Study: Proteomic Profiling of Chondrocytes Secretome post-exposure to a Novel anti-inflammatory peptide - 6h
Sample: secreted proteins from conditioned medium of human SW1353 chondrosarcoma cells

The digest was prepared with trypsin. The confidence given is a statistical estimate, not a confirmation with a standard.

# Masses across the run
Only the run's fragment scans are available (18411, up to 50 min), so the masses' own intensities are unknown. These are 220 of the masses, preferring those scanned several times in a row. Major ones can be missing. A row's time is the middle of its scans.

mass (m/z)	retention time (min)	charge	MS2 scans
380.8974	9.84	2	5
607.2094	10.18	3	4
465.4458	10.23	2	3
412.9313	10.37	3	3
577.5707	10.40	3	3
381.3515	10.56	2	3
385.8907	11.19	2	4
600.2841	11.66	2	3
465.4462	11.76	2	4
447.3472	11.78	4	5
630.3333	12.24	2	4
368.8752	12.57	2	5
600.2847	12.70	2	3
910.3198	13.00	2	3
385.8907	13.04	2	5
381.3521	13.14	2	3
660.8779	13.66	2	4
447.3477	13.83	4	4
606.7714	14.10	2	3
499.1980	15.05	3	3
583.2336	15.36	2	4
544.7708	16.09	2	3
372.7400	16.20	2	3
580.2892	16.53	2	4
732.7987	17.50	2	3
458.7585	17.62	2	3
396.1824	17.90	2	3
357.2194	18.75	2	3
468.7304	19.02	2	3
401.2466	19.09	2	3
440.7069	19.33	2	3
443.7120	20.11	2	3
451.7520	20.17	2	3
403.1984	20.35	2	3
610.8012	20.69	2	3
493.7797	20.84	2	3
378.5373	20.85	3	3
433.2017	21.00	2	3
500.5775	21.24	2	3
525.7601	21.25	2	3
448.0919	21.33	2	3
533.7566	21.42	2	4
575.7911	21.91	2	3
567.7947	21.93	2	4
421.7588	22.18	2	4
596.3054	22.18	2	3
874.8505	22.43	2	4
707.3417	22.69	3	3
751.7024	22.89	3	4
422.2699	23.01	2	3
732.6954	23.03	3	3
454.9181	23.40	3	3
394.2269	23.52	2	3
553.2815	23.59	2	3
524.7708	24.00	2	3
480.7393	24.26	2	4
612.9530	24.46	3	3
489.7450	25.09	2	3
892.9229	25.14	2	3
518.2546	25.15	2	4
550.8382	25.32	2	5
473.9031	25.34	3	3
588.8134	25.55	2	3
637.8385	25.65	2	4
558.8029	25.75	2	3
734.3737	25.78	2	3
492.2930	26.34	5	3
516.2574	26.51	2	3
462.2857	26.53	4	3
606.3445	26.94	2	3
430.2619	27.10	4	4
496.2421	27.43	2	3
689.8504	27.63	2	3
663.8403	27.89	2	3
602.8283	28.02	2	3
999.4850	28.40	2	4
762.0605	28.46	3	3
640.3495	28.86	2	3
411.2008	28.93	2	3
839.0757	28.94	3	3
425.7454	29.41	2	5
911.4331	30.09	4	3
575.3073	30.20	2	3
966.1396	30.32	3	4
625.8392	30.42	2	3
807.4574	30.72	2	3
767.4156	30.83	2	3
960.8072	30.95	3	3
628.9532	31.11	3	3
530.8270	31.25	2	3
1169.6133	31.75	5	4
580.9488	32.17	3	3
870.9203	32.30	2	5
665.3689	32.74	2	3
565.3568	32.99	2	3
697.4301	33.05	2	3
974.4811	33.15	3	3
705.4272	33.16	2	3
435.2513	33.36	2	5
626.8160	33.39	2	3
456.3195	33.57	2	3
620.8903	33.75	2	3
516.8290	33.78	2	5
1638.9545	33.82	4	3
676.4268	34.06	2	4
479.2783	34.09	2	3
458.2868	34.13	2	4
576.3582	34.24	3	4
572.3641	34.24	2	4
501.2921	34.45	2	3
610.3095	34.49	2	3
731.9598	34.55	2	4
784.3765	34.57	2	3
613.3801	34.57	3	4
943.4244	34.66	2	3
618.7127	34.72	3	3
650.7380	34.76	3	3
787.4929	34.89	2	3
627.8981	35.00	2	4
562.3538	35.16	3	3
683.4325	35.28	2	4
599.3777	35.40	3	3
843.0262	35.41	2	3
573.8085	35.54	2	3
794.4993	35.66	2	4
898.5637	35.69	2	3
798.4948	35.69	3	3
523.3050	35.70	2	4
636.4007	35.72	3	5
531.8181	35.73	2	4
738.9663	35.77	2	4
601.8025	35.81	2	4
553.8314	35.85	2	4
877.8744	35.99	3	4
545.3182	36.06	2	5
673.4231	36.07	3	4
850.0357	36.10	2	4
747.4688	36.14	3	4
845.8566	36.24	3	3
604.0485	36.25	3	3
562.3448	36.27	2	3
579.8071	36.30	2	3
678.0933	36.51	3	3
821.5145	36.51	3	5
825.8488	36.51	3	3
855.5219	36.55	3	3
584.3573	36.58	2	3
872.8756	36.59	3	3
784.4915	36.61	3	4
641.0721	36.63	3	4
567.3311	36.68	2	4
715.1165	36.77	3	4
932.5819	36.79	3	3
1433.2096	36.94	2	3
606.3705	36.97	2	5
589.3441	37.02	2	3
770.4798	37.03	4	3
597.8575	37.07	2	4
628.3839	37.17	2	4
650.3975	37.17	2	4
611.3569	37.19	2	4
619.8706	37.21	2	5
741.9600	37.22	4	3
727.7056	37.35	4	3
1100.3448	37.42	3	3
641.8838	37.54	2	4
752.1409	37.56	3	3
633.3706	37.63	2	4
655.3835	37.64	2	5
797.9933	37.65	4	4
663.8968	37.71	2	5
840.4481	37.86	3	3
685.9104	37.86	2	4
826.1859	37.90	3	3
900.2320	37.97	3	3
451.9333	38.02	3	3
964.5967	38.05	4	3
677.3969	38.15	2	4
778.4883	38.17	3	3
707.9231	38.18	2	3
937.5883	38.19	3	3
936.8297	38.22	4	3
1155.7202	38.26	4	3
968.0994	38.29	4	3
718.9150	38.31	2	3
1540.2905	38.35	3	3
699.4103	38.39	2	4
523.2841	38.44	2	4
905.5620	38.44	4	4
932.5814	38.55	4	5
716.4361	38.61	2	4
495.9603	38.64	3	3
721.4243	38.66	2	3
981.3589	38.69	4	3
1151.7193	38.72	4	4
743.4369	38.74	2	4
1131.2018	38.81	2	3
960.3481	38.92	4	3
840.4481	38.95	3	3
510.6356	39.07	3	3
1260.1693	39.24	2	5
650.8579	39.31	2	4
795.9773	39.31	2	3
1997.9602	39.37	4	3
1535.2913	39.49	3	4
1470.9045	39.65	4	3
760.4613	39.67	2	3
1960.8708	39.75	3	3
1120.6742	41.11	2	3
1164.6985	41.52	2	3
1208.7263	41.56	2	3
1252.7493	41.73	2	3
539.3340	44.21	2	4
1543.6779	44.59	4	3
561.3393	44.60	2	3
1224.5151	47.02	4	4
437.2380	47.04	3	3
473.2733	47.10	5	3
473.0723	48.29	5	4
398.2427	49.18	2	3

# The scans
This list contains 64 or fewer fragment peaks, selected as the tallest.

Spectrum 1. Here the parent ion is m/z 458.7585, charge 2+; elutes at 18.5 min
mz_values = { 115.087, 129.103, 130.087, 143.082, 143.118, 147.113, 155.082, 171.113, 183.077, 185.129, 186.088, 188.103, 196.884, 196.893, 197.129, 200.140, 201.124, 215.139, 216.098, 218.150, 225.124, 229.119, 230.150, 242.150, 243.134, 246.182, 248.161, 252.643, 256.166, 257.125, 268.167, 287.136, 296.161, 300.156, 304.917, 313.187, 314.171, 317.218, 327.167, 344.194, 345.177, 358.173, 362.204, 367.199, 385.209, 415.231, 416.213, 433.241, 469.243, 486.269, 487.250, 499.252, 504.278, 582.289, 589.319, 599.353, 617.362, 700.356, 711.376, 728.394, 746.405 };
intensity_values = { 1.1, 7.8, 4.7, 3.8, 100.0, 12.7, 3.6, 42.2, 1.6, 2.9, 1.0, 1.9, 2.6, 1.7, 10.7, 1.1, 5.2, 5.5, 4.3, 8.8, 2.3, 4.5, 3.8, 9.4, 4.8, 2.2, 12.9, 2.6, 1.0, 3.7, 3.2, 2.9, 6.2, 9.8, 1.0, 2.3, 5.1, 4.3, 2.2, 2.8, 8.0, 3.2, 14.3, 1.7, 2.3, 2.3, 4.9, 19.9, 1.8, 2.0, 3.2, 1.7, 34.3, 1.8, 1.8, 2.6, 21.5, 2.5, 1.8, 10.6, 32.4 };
Proposed sequence: AVELAANTK [0.99]
Source protein: Transketolase (TKT, P29401)
Labelled peaks:
y1 147.113
y2 248.161
y3 362.204
y4 433.241
y5 504.278
y5++ 252.643
y6 617.362
y7 746.405
b2 171.113
b3 300.156
y1-H2O 129.103
y1-NH3 130.087
y2-H2O 230.150
y3-H2O 344.194
y3-NH3 345.177
y4-H2O 415.231
y4-NH3 416.213
y5-H2O 486.269
y5-NH3 487.250
y6-H2O 599.353
y7-H2O 728.394
a2 143.118
internal-AA-CO 115.087
internal-AA 143.082
internal-LA 185.129
internal-AN 186.088
internal-NT-CO 188.103
internal-VE-CO 201.124
internal-EL-CO 215.139
internal-NT 216.098
internal-EL-H2O 225.124
internal-VE 229.119
internal-EL 243.134
internal-LAA 256.166
internal-AAN 257.125
internal-ANT 287.136
internal-ELA-H2O 296.161
internal-ELA 314.171
internal-AANT 358.173
internal-ELAA 385.209

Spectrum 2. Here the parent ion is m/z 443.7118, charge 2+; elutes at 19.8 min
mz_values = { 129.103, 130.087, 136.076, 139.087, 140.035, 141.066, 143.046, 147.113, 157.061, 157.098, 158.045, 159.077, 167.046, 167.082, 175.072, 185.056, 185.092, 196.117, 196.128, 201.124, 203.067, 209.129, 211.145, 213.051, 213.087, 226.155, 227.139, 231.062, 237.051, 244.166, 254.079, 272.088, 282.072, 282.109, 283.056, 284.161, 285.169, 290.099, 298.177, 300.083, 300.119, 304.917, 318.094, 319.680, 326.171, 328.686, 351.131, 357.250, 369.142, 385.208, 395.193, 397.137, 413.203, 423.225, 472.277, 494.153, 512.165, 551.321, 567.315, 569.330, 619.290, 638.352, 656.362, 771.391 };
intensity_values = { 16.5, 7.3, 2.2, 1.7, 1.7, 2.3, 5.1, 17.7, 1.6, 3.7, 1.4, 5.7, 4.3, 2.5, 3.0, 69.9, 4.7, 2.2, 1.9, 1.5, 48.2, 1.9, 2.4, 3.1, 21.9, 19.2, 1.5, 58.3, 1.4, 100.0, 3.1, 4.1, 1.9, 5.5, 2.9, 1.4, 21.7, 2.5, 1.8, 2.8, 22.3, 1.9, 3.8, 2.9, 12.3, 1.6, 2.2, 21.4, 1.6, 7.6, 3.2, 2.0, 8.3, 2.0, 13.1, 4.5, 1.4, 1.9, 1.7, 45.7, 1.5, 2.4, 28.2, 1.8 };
Proposed sequence: DDSPDLPK [0.99]
Source protein: Albumin (ALB, P02769, Bos taurus), a common contaminant
Labelled peaks:
y1 147.113
y2 244.166
y3 357.250
y4 472.277
y5 569.330
y5++ 285.169
y6 656.362
y6++ 328.686
y7 771.391
b2 231.062
b3 318.094
y1-H2O 129.103
y1-NH3 130.087
y2-H2O 226.155
y2-NH3 227.139
y5-H2O 551.321
y6-H2O 638.352
y6-H2O++ 319.680
b2-H2O 213.051
b3-H2O 300.083
b4-H2O 397.137
b5-H2O 512.165
a2 203.067
a3 290.099
internal-SP-CO 157.098
internal-SP-H2O 167.082
internal-SP 185.092
internal-LP 211.145
internal-PD 213.087
internal-DSP-H2O 282.109
internal-DSP 300.119
internal-PDL 326.171
internal-SPDL 413.203
internal-PDLP 423.225

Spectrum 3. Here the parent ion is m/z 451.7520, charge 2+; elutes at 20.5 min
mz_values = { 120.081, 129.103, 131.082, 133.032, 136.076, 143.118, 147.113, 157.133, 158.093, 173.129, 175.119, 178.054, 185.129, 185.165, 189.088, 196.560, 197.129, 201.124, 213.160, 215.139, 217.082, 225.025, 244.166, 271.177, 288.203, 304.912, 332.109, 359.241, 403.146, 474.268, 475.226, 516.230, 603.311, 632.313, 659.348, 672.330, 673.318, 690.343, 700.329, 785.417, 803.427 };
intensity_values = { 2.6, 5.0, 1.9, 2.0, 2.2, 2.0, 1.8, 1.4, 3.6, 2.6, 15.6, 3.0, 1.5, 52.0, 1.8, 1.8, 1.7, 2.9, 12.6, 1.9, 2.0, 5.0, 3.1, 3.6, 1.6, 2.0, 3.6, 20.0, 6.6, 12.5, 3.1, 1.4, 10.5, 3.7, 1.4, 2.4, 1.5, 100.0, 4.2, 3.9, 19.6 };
Proposed sequence: VLSEDAIR [0.99]
Source protein: Thymidylate kinase (DTYMK, P23919)
Labelled peaks:
y1 175.119
y2 288.203
y3 359.241
y4 474.268
y5 603.311
y6 690.343
y7 803.427
b2 213.160
y1-NH3 158.093
y2-NH3 271.177
y6-H2O 672.330
y6-NH3 673.318
y7-H2O 785.417
a2 185.165
internal-AI-CO 157.133
internal-LS-CO 173.129
internal-AI 185.129
internal-SE-CO 189.088
internal-LS 201.124
internal-SE 217.082
internal-SED 332.109
internal-SEDA 403.146

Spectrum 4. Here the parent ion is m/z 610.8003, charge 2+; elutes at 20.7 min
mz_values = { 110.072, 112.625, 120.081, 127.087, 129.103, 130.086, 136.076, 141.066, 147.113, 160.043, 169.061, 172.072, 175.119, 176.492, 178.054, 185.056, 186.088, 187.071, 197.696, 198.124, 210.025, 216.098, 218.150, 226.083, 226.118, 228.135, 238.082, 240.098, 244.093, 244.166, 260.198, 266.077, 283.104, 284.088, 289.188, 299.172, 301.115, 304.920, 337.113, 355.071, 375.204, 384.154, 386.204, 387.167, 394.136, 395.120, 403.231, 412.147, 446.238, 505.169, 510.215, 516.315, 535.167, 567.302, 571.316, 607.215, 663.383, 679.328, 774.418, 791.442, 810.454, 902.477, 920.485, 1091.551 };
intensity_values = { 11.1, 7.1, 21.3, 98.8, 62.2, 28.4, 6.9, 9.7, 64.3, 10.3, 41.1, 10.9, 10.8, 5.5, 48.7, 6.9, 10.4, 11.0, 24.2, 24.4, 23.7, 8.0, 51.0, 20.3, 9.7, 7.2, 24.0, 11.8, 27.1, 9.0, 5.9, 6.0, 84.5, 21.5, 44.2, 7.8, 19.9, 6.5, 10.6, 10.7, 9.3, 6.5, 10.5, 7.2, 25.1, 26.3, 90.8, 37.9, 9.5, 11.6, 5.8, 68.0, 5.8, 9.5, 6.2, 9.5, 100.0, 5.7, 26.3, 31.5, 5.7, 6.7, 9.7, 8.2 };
Proposed sequence: EGNEQFINAAK [0.99]
Source protein: Trypsin (P00761, Sus scrofa) (or a close relative), a common contaminant
Labelled peaks:
y1 147.113
y2 218.150
y3 289.188
y4 403.231
y5 516.315
y6 663.383
y7 791.442
y8 920.485
y10 1091.551
b2 187.071
b3 301.115
y1-H2O 129.103
y1-NH3 130.086
y4-NH3 386.204
y7-NH3 774.418
y8-H2O 902.477
b2-H2O 169.061
b3-H2O 283.104
b3-NH3 284.088
b4-H2O 412.147
internal-GN 172.072
internal-NA 186.088
internal-NE-CO 216.098
internal-NE-H2O 226.083
internal-IN 228.135
internal-NE 244.093
internal-INA 299.172
internal-FIN 375.204
internal-FINA 446.238
imm(F) 120.081

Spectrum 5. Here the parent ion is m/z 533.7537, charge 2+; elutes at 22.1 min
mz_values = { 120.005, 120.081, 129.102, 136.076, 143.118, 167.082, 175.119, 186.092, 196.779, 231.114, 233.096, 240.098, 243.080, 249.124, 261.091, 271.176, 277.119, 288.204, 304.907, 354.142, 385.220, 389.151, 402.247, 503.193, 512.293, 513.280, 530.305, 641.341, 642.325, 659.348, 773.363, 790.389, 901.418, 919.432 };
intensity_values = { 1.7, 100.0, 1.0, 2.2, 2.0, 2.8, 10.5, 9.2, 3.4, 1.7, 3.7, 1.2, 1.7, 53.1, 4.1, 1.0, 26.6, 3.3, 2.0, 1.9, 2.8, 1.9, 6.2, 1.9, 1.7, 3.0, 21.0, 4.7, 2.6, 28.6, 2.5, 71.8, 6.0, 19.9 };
Proposed sequence: FEMEQNLR [0.99]
Source protein: Keratin, type I cytoskeletal 9 (KRT9, P35527) (or a close relative), a common contaminant
Labelled peaks:
y1 175.119
y2 288.204
y3 402.247
y4 530.305
y5 659.348
y6 790.389
y7 919.432
b2 277.119
y2-NH3 271.176
y3-NH3 385.220
y4-H2O 512.293
y4-NH3 513.280
y5-H2O 641.341
y5-NH3 642.325
y6-NH3 773.363
y7-H2O 901.418
a2 249.124
internal-EM-CO 233.096
internal-EM-H2O 243.080
internal-EM 261.091
internal-MEQ 389.151
internal-MEQN 503.193
imm(F) 120.081

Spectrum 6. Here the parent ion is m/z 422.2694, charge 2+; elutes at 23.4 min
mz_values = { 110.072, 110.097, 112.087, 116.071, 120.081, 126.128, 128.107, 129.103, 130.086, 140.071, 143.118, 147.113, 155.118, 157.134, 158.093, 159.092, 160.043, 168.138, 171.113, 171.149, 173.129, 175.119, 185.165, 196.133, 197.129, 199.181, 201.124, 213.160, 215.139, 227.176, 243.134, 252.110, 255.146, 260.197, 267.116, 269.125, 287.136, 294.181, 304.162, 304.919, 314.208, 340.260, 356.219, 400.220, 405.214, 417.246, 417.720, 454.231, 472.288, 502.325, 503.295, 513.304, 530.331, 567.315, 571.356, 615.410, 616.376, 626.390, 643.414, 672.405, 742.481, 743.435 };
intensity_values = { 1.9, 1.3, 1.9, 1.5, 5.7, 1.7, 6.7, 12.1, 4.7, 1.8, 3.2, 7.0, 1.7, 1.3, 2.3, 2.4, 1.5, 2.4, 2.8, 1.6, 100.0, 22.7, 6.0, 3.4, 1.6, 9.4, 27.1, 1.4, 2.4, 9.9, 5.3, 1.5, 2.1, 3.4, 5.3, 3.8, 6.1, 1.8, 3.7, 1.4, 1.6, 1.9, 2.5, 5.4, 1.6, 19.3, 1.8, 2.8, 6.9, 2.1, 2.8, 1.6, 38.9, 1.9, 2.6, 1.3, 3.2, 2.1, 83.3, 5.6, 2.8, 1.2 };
Proposed sequence: TVILIER [0.99]
Source protein: Ribosome maturation protein SBDS (SBDS, Q9Y3A5)
Labelled peaks:
y1 175.119
y2 304.162
y3 417.246
y4 530.331
y5 643.414
y6 742.481
b2 201.124
b3 314.208
y1-NH3 158.093
y2-NH3 287.136
y3-NH3 400.220
y4-NH3 513.304
y5-NH3 626.390
a2 173.129
internal-VI-CO 185.165
internal-IL-CO 199.181
internal-VI 213.160
internal-IE-CO 215.139
internal-IL 227.176
internal-IE 243.134
internal-ILI 340.260
internal-LIE 356.219
imm(R-NH3) 112.087

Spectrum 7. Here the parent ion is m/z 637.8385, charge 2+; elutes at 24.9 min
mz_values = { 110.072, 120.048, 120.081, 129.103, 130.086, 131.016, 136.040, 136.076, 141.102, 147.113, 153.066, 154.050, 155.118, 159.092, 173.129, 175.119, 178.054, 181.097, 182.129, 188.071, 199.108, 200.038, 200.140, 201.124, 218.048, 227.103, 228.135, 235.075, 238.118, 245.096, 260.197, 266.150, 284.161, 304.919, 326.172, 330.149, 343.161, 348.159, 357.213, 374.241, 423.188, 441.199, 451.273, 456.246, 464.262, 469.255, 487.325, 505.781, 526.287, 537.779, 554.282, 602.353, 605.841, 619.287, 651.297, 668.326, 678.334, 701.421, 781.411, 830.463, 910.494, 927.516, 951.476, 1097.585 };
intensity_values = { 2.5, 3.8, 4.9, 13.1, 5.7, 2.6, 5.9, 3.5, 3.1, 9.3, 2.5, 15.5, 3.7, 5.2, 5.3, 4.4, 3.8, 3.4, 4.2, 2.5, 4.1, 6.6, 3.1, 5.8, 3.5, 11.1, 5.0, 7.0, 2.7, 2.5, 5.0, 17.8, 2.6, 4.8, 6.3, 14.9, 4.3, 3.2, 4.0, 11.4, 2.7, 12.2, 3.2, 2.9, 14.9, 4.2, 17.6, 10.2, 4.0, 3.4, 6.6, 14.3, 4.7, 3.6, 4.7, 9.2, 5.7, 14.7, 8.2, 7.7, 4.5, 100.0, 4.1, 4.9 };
Proposed sequence: ISM[Oxidation]PEVDLNLK [0.98]
Source protein: Neuroblast differentiation-associated protein AHNAK (AHNAK, Q09666)
Labelled peaks:
y1 147.113
y2 260.197
y3 374.241
y4 487.325
y5 602.353
y6 701.421
y7 830.463
y8 927.516
y8++ 464.262
y9++ 537.779
b2 201.124
b3 348.159
y1-H2O 129.103
y1-NH3 130.086
y3-NH3 357.213
y8-NH3 910.494
y9-CH4SO++ 505.781
y10-CH4SO 1097.585
b3-CH4SO 284.161
b3-H2O 330.149
b9-CH4SO 951.476
a2 173.129
precursor-CH4SO++ 605.841
internal-PE-CO 199.108
internal-LN-CO 200.140
internal-PE 227.103
internal-LN 228.135
internal-SM[Oxidation] 235.075
internal-M[Oxidation]P 245.096
internal-PEV 326.172
internal-DLN 343.161
internal-PEVD 441.199
internal-DLNL 456.246
internal-PEVDL 554.282
internal-PEVDLN 668.326

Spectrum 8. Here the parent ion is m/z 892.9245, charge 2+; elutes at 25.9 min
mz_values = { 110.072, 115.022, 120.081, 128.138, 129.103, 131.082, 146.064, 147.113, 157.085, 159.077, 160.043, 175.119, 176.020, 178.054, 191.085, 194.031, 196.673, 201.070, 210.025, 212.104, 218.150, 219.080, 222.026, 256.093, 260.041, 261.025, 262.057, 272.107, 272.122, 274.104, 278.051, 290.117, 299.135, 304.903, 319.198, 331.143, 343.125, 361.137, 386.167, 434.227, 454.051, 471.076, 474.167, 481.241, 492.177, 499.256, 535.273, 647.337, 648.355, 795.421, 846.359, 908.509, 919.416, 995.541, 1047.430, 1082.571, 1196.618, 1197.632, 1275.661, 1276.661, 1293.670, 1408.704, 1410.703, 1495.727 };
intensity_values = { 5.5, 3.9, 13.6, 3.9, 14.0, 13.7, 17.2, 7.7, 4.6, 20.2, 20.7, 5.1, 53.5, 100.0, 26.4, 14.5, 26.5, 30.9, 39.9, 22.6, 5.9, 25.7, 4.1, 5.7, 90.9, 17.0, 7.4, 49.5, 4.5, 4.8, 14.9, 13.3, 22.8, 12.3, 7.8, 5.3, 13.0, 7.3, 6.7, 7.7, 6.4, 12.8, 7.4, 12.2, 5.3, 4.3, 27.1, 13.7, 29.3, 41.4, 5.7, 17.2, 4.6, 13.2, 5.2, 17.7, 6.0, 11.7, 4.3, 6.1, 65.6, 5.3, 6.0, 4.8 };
Proposed sequence: MSASDPNSSIFLTDTAK [0.99]
Source protein: Tryptophan--tRNA ligase, cytoplasmic (WARS1, P23381)
Labelled peaks:
y1 147.113
y2 218.150
y3 319.198
y4 434.227
y5 535.273
y6 648.355
y7 795.421
y8 908.509
y9 995.541
y10 1082.571
y11 1196.618
y12 1293.670
y12++ 647.337
y13 1408.704
y14 1495.727
b2 219.080
b3 290.117
b5 492.177
y1-H2O 129.103
y12-H2O 1275.661
b2-H2O 201.070
b3-H2O 272.107
b5-H2O 474.167
a2 191.085
internal-SA-CO 131.082
internal-SA 159.077
internal-PN 212.104
internal-ASD-H2O 256.093
internal-ASD 274.104
internal-PNS 299.135
internal-SASD 361.137
internal-PNSS 386.167
imm(F) 120.081
y12-H2O iso1 1276.661

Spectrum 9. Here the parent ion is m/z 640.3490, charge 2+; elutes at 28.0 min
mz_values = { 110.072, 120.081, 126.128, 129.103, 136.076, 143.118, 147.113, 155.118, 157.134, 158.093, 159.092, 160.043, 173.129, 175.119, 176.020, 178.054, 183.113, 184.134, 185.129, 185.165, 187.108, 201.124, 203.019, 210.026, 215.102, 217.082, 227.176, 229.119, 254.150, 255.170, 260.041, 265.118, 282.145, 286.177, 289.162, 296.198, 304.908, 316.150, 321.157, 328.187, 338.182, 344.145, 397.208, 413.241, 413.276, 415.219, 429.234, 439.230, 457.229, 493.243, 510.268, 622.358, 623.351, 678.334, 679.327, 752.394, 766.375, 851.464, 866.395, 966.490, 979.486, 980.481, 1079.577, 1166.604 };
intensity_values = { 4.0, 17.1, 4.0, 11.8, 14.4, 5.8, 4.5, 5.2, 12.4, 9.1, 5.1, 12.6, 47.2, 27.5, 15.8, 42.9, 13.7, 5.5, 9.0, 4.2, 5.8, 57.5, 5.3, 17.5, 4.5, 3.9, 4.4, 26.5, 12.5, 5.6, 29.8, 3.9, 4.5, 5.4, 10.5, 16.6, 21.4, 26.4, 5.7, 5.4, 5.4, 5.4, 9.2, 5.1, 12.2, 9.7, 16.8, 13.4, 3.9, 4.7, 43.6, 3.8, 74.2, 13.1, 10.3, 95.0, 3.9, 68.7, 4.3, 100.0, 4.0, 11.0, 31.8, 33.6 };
Proposed sequence: LSLDVEIATYR [0.99]
Source protein: Keratin, type II cytoskeletal 1b (KRT77, Q7Z794) (or a close relative), a common contaminant
Labelled peaks:
y1 175.119
y2 338.182
y3 439.230
y4 510.268
y5 623.351
y6 752.394
y7 851.464
y8 966.490
y9 1079.577
y10 1166.604
b2 201.124
b4 429.234
y1-NH3 158.093
y2-NH3 321.157
y4-NH3 493.243
b2-H2O 183.113
b3-H2O 296.198
a2 173.129
internal-IA-CO 157.134
internal-IA 185.129
internal-DV-CO 187.108
internal-DV 215.102
internal-LD 229.119
internal-TY 265.118
internal-IAT 286.177
internal-SLD 316.150
internal-LDV 328.187
internal-DVE 344.145
internal-VEIA 413.241
internal-SLDV 415.219
internal-LDVE 457.229
imm(Y) 136.076

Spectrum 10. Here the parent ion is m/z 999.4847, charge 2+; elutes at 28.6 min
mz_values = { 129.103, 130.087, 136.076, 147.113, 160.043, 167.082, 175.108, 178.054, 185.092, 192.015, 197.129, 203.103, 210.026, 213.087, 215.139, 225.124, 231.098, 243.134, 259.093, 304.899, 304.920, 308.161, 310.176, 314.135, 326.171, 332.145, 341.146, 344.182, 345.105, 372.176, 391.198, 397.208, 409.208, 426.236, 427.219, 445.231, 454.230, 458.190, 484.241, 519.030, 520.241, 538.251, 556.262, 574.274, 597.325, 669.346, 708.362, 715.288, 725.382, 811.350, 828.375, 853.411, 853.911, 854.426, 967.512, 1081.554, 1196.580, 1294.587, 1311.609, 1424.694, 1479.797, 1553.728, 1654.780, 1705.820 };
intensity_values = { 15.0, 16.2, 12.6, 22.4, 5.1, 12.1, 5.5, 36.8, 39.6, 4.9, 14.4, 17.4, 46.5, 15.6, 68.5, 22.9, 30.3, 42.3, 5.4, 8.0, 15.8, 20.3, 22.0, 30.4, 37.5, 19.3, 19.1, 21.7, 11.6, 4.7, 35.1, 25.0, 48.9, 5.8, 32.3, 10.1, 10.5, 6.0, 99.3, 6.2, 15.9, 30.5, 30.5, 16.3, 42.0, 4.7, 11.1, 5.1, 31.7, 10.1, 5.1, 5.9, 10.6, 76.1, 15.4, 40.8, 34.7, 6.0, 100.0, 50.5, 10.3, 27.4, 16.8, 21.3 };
Proposed sequence: ELTTEIDN[Deamidated]NIEQISSYK [0.95]; else ELTTEIDNN[Deamidated]IEQISSYK [0.05]
Source protein: Keratin, type I cytoskeletal 10 (KRT10, P13645) (or a close relative), a common contaminant
Labelled peaks, taking the likeliest candidate:
y1 147.113
y2 310.176
y3 397.208
y4 484.241
y5 597.325
y6 725.382
y7 854.426
y8 967.512
y9 1081.554
y10 1196.580
y11 1311.609
y12 1424.694
y13 1553.728
y14 1654.780
b2 243.134
b3 344.182
b4 445.231
b5 574.274
y1-H2O 129.103
y1-NH3 130.087
y6-NH3 708.362
y11-NH3 1294.587
b2-H2O 225.124
b3-H2O 326.171
b4-H2O 427.219
b5-H2O 556.262
b6-H2O 669.346
a2 215.139
internal-TT-CO 175.108
internal-TT-H2O 185.092
internal-TT 203.103
internal-TE-H2O 213.087
internal-TE 231.098
internal-TTE-H2O 314.135
internal-TTE 332.145
internal-DN[Deamidated]N 345.105
internal-IDN[Deamidated]N 458.190
imm(Y) 136.076

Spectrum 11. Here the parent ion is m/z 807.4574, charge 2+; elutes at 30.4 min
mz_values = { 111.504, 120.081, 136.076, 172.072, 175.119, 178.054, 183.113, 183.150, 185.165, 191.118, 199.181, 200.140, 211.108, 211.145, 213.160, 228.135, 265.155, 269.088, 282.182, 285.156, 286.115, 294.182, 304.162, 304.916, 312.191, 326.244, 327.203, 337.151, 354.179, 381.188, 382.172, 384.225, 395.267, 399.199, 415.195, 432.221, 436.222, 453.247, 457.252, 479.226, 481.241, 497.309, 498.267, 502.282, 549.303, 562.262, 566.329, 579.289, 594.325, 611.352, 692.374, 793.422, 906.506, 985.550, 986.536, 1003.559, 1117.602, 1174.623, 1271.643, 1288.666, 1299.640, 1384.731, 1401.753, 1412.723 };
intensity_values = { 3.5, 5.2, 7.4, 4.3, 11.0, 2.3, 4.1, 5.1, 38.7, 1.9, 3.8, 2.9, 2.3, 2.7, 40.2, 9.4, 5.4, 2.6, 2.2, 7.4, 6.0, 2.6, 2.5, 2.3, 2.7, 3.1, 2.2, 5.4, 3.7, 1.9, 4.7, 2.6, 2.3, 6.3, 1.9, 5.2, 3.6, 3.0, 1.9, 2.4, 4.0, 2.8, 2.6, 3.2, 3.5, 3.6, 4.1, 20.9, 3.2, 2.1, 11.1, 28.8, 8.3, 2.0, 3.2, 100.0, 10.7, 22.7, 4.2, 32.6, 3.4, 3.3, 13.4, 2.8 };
Proposed sequence: LVINGNPITIFQER [0.99]
Source protein: Glyceraldehyde-3-phosphate dehydrogenase (GAPDH, P04406)
Labelled peaks:
y1 175.119
y2 304.162
y3 432.221
y4 579.289
y5 692.374
y6 793.422
y7 906.506
y8 1003.559
y8++ 502.282
y9 1117.602
y10 1174.623
y11 1288.666
y12 1401.753
b2 213.160
b3 326.244
b5 497.309
b6 611.352
y3-NH3 415.195
y4-NH3 562.262
y8-H2O 985.550
y8-NH3 986.536
y11-NH3 1271.643
y12-NH3 1384.731
b6-NH3 594.325
a2 185.165
internal-NG 172.072
internal-PI-CO 183.150
internal-IN-CO 200.140
internal-PI 211.145
internal-IN 228.135
internal-ING 285.156
internal-NGN 286.115
internal-PIT-H2O 294.182
internal-PIT 312.191
internal-VIN 327.203
internal-VING 384.225
internal-INGN 399.199
imm(F) 120.081

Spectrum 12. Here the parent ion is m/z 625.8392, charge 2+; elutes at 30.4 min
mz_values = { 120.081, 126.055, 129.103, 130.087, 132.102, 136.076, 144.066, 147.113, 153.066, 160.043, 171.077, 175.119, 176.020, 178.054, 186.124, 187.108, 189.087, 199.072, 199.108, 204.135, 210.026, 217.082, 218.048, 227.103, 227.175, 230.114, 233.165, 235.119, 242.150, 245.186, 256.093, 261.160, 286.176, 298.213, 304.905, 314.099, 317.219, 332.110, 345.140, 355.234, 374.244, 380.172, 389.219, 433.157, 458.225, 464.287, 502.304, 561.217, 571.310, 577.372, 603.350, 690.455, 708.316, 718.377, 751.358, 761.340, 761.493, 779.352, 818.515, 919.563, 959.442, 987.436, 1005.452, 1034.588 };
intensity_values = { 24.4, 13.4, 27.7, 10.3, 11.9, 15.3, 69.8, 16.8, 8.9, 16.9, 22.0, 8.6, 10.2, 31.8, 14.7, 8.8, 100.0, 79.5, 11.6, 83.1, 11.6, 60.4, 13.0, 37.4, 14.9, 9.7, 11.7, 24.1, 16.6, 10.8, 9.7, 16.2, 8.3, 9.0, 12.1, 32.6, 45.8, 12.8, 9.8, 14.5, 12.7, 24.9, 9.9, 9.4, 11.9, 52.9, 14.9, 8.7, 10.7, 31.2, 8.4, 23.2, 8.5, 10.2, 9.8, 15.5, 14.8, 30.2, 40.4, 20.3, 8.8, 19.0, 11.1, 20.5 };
Proposed sequence: DTDTGALLFIGK [0.99]
Source protein: Pigment epithelium-derived factor (SERPINF1, Q95121, Bos taurus), a common contaminant
Labelled peaks:
y1 147.113
y2 204.135
y3 317.219
y4 464.287
y5 577.372
y6 690.455
y7 761.493
y8 818.515
y9 919.563
y10 1034.588
b2 217.082
b3 332.110
b4 433.157
b6 561.217
y1-H2O 129.103
y1-NH3 130.087
y2-H2O 186.124
y2-NH3 187.108
b2-H2O 199.072
b3-H2O 314.099
a2 189.087
internal-LL 227.175
internal-TGA 230.114
internal-LF-CO 233.165
internal-GAL 242.150
internal-LF 261.160
internal-ALL 298.213
internal-DTGA 345.140
internal-GALL 355.234
internal-LLF 374.244
imm(F) 120.081

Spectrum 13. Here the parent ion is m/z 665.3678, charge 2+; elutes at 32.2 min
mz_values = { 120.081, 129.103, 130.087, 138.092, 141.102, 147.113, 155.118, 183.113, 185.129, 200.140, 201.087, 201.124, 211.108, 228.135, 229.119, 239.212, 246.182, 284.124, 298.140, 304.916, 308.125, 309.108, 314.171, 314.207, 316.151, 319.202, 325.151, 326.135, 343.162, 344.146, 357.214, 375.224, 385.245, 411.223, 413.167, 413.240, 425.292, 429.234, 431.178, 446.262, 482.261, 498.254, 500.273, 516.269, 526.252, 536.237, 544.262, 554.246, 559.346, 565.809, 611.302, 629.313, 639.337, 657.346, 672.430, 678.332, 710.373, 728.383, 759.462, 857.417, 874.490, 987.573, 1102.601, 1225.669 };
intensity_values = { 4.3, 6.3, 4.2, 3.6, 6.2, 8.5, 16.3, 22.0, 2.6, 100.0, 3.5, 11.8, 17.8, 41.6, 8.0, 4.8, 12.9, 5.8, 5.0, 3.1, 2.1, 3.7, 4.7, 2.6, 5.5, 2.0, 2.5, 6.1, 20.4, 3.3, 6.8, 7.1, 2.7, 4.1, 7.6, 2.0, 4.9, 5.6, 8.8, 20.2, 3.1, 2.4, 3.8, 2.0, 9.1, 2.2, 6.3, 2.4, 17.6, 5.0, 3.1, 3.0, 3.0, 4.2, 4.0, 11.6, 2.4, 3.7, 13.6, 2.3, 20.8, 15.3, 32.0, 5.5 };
Proposed sequence: NLDLDSIIAEVK [0.99]
Source protein: Keratin, type II cytoskeletal 2 epidermal (KRT2, P35908) (or a close relative), a common contaminant
Labelled peaks:
y1 147.113
y2 246.182
y3 375.224
y4 446.262
y5 559.346
y6 672.430
y7 759.462
y8 874.490
y9 987.573
y10 1102.601
b2 228.135
b3 343.162
y1-H2O 129.103
y1-NH3 130.087
y3-H2O 357.214
y4-NH3 429.234
b2-NH3 211.108
b3-H2O 325.151
b3-NH3 326.135
b5-NH3 554.246
a2 200.140
internal-SI-H2O 183.113
internal-IA 185.129
internal-AE 201.087
internal-SI 201.124
internal-LD 229.119
internal-LDS-H2O 298.140
internal-IAE 314.171
internal-SII 314.207
internal-LDS 316.151
internal-DLD 344.146
internal-SIIA 385.245
internal-IAEV 413.240
internal-DLDS 431.178

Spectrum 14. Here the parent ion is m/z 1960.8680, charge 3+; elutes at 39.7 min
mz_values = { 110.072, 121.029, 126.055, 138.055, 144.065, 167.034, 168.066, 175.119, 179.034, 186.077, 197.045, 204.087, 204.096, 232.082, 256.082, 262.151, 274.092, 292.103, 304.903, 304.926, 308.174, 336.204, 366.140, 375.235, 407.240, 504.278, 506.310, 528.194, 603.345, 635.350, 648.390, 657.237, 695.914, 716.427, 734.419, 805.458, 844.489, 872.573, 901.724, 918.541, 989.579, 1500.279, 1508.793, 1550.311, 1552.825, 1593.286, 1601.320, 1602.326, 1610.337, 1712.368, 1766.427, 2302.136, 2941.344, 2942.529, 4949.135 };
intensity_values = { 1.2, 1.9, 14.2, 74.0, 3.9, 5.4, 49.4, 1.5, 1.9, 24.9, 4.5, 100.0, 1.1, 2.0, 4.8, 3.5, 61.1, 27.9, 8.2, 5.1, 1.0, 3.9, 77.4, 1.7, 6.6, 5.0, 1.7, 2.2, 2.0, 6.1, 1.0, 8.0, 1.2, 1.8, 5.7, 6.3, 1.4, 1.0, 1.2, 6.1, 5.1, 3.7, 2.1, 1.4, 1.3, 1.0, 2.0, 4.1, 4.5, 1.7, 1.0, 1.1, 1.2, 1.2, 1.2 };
Proposed sequence: VVHAVEVALATFNAESNGSYLQLVEISR plus an N-glycan near 2864 Da; its composition is open [0.90]
Source protein: Alpha-2-HS-glycoprotein (AHSG, P12763, Bos taurus), a common contaminant
Labelled peaks:
y1 175.119
y2 262.151
y3 375.235
y4 504.278
y5 603.345
y6 716.427
y7 844.489
b3 336.204
b4 407.240
b5 506.310
b6 635.350
b7 734.419
b8 805.458
b9 918.541
b10 989.579
HexNAc fragment 138.055
HexNAc fragment 144.065
HexNAc-2H2O 168.066
HexNAc-H2O 186.077
HexNAc 204.087
HexHexNAc 366.140
Hex2HexNAc 528.194
Y0++ 1508.793
Y1++ 1610.337
internal-VHA 308.174
imm(H) 110.072

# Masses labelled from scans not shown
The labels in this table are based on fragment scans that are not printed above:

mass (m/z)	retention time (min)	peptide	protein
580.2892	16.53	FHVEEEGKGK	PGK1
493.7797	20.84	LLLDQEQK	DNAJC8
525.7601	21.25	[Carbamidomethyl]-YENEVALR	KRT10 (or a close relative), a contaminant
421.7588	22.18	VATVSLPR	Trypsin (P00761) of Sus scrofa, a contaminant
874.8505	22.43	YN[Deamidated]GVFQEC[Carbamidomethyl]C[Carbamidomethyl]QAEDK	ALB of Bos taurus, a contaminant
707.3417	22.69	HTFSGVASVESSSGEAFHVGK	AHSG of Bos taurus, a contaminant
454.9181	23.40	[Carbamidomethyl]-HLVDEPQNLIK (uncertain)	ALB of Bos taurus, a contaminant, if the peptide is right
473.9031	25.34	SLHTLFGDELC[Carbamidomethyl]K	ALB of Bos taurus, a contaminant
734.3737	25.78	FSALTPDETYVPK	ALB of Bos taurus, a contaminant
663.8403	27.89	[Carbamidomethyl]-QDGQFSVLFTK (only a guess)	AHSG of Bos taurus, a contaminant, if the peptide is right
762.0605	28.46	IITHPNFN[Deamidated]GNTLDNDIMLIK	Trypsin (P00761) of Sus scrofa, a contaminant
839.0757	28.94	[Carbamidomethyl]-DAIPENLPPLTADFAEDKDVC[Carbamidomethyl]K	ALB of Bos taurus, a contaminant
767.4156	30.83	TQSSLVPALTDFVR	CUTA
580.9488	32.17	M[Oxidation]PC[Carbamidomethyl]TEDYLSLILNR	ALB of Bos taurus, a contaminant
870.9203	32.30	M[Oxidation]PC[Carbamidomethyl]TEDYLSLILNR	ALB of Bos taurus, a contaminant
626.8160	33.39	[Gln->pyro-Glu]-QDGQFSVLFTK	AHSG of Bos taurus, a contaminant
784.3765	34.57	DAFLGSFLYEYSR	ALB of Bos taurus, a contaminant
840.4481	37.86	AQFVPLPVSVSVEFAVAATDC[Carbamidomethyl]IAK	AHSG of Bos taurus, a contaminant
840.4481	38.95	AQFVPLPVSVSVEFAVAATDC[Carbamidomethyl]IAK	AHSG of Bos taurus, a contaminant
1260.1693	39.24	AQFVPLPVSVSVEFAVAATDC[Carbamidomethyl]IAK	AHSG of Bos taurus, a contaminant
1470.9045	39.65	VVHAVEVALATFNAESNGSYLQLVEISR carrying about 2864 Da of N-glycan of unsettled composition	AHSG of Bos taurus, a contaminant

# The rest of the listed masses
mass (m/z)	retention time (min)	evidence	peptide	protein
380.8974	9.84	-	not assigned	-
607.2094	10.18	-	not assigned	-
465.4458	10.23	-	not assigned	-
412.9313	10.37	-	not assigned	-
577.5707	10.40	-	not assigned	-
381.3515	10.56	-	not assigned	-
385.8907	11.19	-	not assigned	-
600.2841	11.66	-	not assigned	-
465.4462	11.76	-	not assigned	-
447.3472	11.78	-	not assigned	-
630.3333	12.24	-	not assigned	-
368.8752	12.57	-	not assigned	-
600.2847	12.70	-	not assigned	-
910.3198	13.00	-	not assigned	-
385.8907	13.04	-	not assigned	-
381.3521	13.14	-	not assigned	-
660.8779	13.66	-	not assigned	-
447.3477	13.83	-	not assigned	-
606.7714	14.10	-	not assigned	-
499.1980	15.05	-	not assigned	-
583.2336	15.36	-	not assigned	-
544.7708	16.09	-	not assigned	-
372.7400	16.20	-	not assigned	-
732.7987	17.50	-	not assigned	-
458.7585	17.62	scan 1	AVELAANTK	TKT
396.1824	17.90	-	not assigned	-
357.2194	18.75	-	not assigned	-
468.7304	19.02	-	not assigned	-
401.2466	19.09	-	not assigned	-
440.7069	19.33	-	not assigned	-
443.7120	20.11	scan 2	DDSPDLPK	ALB of Bos taurus, a contaminant
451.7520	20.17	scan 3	VLSEDAIR	DTYMK
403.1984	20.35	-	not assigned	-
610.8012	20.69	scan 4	EGNEQFINAAK	Trypsin (P00761) of Sus scrofa (or a close relative), a contaminant
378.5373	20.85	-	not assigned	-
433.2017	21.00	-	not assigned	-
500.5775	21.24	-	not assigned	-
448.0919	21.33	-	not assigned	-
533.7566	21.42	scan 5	FEMEQNLR	KRT9 (or a close relative), a contaminant
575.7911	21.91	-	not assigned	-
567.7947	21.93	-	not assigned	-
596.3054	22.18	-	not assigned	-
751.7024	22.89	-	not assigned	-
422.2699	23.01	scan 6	TVILIER	SBDS
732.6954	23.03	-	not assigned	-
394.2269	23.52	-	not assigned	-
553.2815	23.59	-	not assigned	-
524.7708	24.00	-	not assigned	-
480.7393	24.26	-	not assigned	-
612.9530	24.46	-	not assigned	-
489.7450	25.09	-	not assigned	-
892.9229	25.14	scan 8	MSASDPNSSIFLTDTAK	WARS1
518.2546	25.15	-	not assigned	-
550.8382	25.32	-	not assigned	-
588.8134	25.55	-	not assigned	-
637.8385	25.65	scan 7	ISM[Oxidation]PEVDLNLK	AHNAK
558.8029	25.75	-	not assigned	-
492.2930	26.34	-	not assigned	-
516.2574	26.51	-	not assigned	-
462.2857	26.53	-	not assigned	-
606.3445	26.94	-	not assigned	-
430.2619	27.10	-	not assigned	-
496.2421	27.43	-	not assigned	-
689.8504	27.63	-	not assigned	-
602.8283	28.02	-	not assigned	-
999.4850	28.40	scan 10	ELTTEIDN[Deamidated]NIEQISSYK (site uncertain)	KRT10 (or a close relative), a contaminant
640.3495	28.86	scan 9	LSLDVEIATYR	KRT77 (or a close relative), a contaminant
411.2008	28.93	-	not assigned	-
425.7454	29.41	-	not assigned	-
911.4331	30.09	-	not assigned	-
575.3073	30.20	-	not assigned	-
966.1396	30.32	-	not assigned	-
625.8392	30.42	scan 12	DTDTGALLFIGK	SERPINF1 of Bos taurus, a contaminant
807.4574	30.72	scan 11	LVINGNPITIFQER	GAPDH
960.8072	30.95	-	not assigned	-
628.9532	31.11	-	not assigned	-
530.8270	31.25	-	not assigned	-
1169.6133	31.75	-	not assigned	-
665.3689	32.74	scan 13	NLDLDSIIAEVK	KRT2 (or a close relative), a contaminant
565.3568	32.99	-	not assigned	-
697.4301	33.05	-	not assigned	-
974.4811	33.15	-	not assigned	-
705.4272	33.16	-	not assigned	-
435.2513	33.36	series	probably an ethoxylated polymer, one of a series 44.026 Da apart in neutral mass	-
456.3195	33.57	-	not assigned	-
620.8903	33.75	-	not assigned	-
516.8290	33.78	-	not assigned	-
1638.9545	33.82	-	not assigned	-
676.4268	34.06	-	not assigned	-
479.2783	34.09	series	probably an ethoxylated polymer, one of a series 44.026 Da apart in neutral mass	-
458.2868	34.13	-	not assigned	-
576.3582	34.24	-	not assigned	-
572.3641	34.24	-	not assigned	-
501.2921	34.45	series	probably an ethoxylated polymer, one of a series 44.026 Da apart in neutral mass	-
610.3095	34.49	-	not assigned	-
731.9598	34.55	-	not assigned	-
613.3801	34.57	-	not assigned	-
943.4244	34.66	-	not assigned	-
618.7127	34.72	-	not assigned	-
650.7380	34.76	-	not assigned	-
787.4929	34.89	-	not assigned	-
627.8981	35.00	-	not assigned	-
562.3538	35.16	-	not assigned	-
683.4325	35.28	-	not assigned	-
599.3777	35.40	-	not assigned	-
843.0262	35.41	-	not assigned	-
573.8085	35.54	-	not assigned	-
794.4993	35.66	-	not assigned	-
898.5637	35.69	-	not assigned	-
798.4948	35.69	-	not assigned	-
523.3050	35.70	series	probably an ethoxylated polymer, one of a series 44.026 Da apart in neutral mass	-
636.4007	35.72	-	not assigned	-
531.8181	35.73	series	probably an ethoxylated polymer, one of a series 44.026 Da apart in neutral mass	-
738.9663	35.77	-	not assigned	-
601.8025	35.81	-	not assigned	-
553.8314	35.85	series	probably an ethoxylated polymer, one of a series 44.026 Da apart in neutral mass	-
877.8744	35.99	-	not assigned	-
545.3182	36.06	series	probably an ethoxylated polymer, one of a series 44.026 Da apart in neutral mass	-
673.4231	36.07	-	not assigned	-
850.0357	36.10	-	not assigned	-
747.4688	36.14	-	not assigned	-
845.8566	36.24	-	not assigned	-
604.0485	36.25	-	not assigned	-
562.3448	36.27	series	probably an ethoxylated polymer, one of a series 44.026 Da apart in neutral mass	-
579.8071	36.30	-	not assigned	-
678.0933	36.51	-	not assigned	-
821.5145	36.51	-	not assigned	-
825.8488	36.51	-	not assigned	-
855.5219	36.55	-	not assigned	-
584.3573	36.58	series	probably an ethoxylated polymer, one of a series 44.026 Da apart in neutral mass	-
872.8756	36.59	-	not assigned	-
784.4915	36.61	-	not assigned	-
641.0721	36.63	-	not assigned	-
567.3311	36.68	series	probably an ethoxylated polymer, one of a series 44.026 Da apart in neutral mass	-
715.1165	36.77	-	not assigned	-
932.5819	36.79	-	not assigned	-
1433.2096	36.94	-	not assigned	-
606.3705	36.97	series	probably an ethoxylated polymer, one of a series 44.026 Da apart in neutral mass	-
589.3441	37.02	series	probably an ethoxylated polymer, one of a series 44.026 Da apart in neutral mass	-
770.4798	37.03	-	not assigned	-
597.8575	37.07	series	probably an ethoxylated polymer, one of a series 44.026 Da apart in neutral mass	-
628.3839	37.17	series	probably an ethoxylated polymer, one of a series 44.026 Da apart in neutral mass	-
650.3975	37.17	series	probably an ethoxylated polymer, one of a series 44.026 Da apart in neutral mass	-
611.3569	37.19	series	probably an ethoxylated polymer, one of a series 44.026 Da apart in neutral mass	-
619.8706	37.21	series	probably an ethoxylated polymer, one of a series 44.026 Da apart in neutral mass	-
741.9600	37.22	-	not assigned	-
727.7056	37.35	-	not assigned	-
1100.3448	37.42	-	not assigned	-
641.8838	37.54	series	probably an ethoxylated polymer, one of a series 44.026 Da apart in neutral mass	-
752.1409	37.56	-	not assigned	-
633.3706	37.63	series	probably an ethoxylated polymer, one of a series 44.026 Da apart in neutral mass	-
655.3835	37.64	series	probably an ethoxylated polymer, one of a series 44.026 Da apart in neutral mass	-
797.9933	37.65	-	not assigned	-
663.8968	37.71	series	probably an ethoxylated polymer, one of a series 44.026 Da apart in neutral mass	-
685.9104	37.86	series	probably an ethoxylated polymer, one of a series 44.026 Da apart in neutral mass	-
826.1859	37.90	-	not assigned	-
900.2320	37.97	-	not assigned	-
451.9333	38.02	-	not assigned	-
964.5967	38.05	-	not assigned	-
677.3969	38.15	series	probably an ethoxylated polymer, one of a series 44.026 Da apart in neutral mass	-
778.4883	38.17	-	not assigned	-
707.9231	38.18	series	probably an ethoxylated polymer, one of a series 44.026 Da apart in neutral mass	-
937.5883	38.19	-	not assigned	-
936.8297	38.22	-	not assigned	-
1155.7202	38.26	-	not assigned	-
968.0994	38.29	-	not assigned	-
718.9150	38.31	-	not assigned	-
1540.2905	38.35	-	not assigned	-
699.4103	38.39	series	probably an ethoxylated polymer, one of a series 44.026 Da apart in neutral mass	-
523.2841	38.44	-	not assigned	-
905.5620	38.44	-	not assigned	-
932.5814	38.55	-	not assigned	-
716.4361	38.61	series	probably an ethoxylated polymer, one of a series 44.026 Da apart in neutral mass	-
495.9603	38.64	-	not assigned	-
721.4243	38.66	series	probably an ethoxylated polymer, one of a series 44.026 Da apart in neutral mass	-
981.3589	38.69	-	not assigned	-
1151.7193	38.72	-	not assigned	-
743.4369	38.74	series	probably an ethoxylated polymer, one of a series 44.026 Da apart in neutral mass	-
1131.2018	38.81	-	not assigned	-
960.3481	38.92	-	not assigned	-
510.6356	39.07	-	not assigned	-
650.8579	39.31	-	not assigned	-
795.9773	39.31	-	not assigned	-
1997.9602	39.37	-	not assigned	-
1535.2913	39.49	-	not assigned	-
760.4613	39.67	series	probably an ethoxylated polymer, one of a series 44.026 Da apart in neutral mass	-
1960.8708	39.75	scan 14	VVHAVEVALATFNAESNGSYLQLVEISR plus an N-glycan near 2864 Da; its composition is open	AHSG of Bos taurus, a contaminant
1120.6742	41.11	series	probably an ethoxylated polymer, one of a series 44.026 Da apart in neutral mass	-
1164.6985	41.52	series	probably an ethoxylated polymer, one of a series 44.026 Da apart in neutral mass	-
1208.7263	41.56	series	probably an ethoxylated polymer, one of a series 44.026 Da apart in neutral mass	-
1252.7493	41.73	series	probably an ethoxylated polymer, one of a series 44.026 Da apart in neutral mass	-
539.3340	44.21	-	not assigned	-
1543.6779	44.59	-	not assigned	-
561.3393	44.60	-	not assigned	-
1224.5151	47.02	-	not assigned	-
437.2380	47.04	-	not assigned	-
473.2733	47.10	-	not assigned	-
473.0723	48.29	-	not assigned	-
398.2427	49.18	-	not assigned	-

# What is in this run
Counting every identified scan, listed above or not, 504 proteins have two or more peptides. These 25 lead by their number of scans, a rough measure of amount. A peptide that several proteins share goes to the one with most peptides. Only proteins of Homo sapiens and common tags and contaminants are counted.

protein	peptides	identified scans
Albumin (ALB, P02769, Bos taurus), a common contaminant	74	203
Neuroblast differentiation-associated protein AHNAK (AHNAK, Q09666)	117	135
Alpha-2-HS-glycoprotein (AHSG, P12763, Bos taurus), a common contaminant	33	93
Heat shock cognate 71 kDa protein (HSPA8, P11142)	43	85
Alpha-2-macroglobulin (A2M, Q7SIH1, Bos taurus), a common contaminant	57	80
Vinculin (VCL, P18206)	55	77
Keratin, type II cytoskeletal 2 epidermal (KRT2, P35908), a common contaminant	40	72
Keratin, type I cytoskeletal 10 (KRT10, P13645), a common contaminant	38	72
Moesin (MSN, P26038)	38	67
Keratin, type II cytoskeletal 1 (KRT1, P04264), a common contaminant	35	67
Complement C3 (C3, Q2UVX4, Bos taurus), a common contaminant	56	66
Keratin, type I cytoskeletal 9 (KRT9, P35527), a common contaminant	34	63
Pyruvate kinase PKM (PKM, P14618)	33	57
Filamin-C (FLNC, Q14315)	50	55
Fructose-bisphosphate aldolase A (ALDOA, P04075)	32	52
Plastin-2 (LCP1, P13796)	35	50
Transketolase (TKT, P29401)	27	47
Trypsin (P00761, Sus scrofa), a common contaminant	18	44
Alpha-enolase (ENO1, P06733)	24	43
Elongation factor 1-alpha 1 (EEF1A1, P68104) (or a close relative)	22	43
L-lactate dehydrogenase A chain (LDHA, P00338)	23	42
Actin, cytoplasmic 2 (ACTG1, P63261)	21	40
Elongation factor 2 (EEF2, P13639)	33	38
Annexin A2 (ANXA2, P07355)	23	38
Alpha-actinin-4 (ACTN4, O43707)	34	37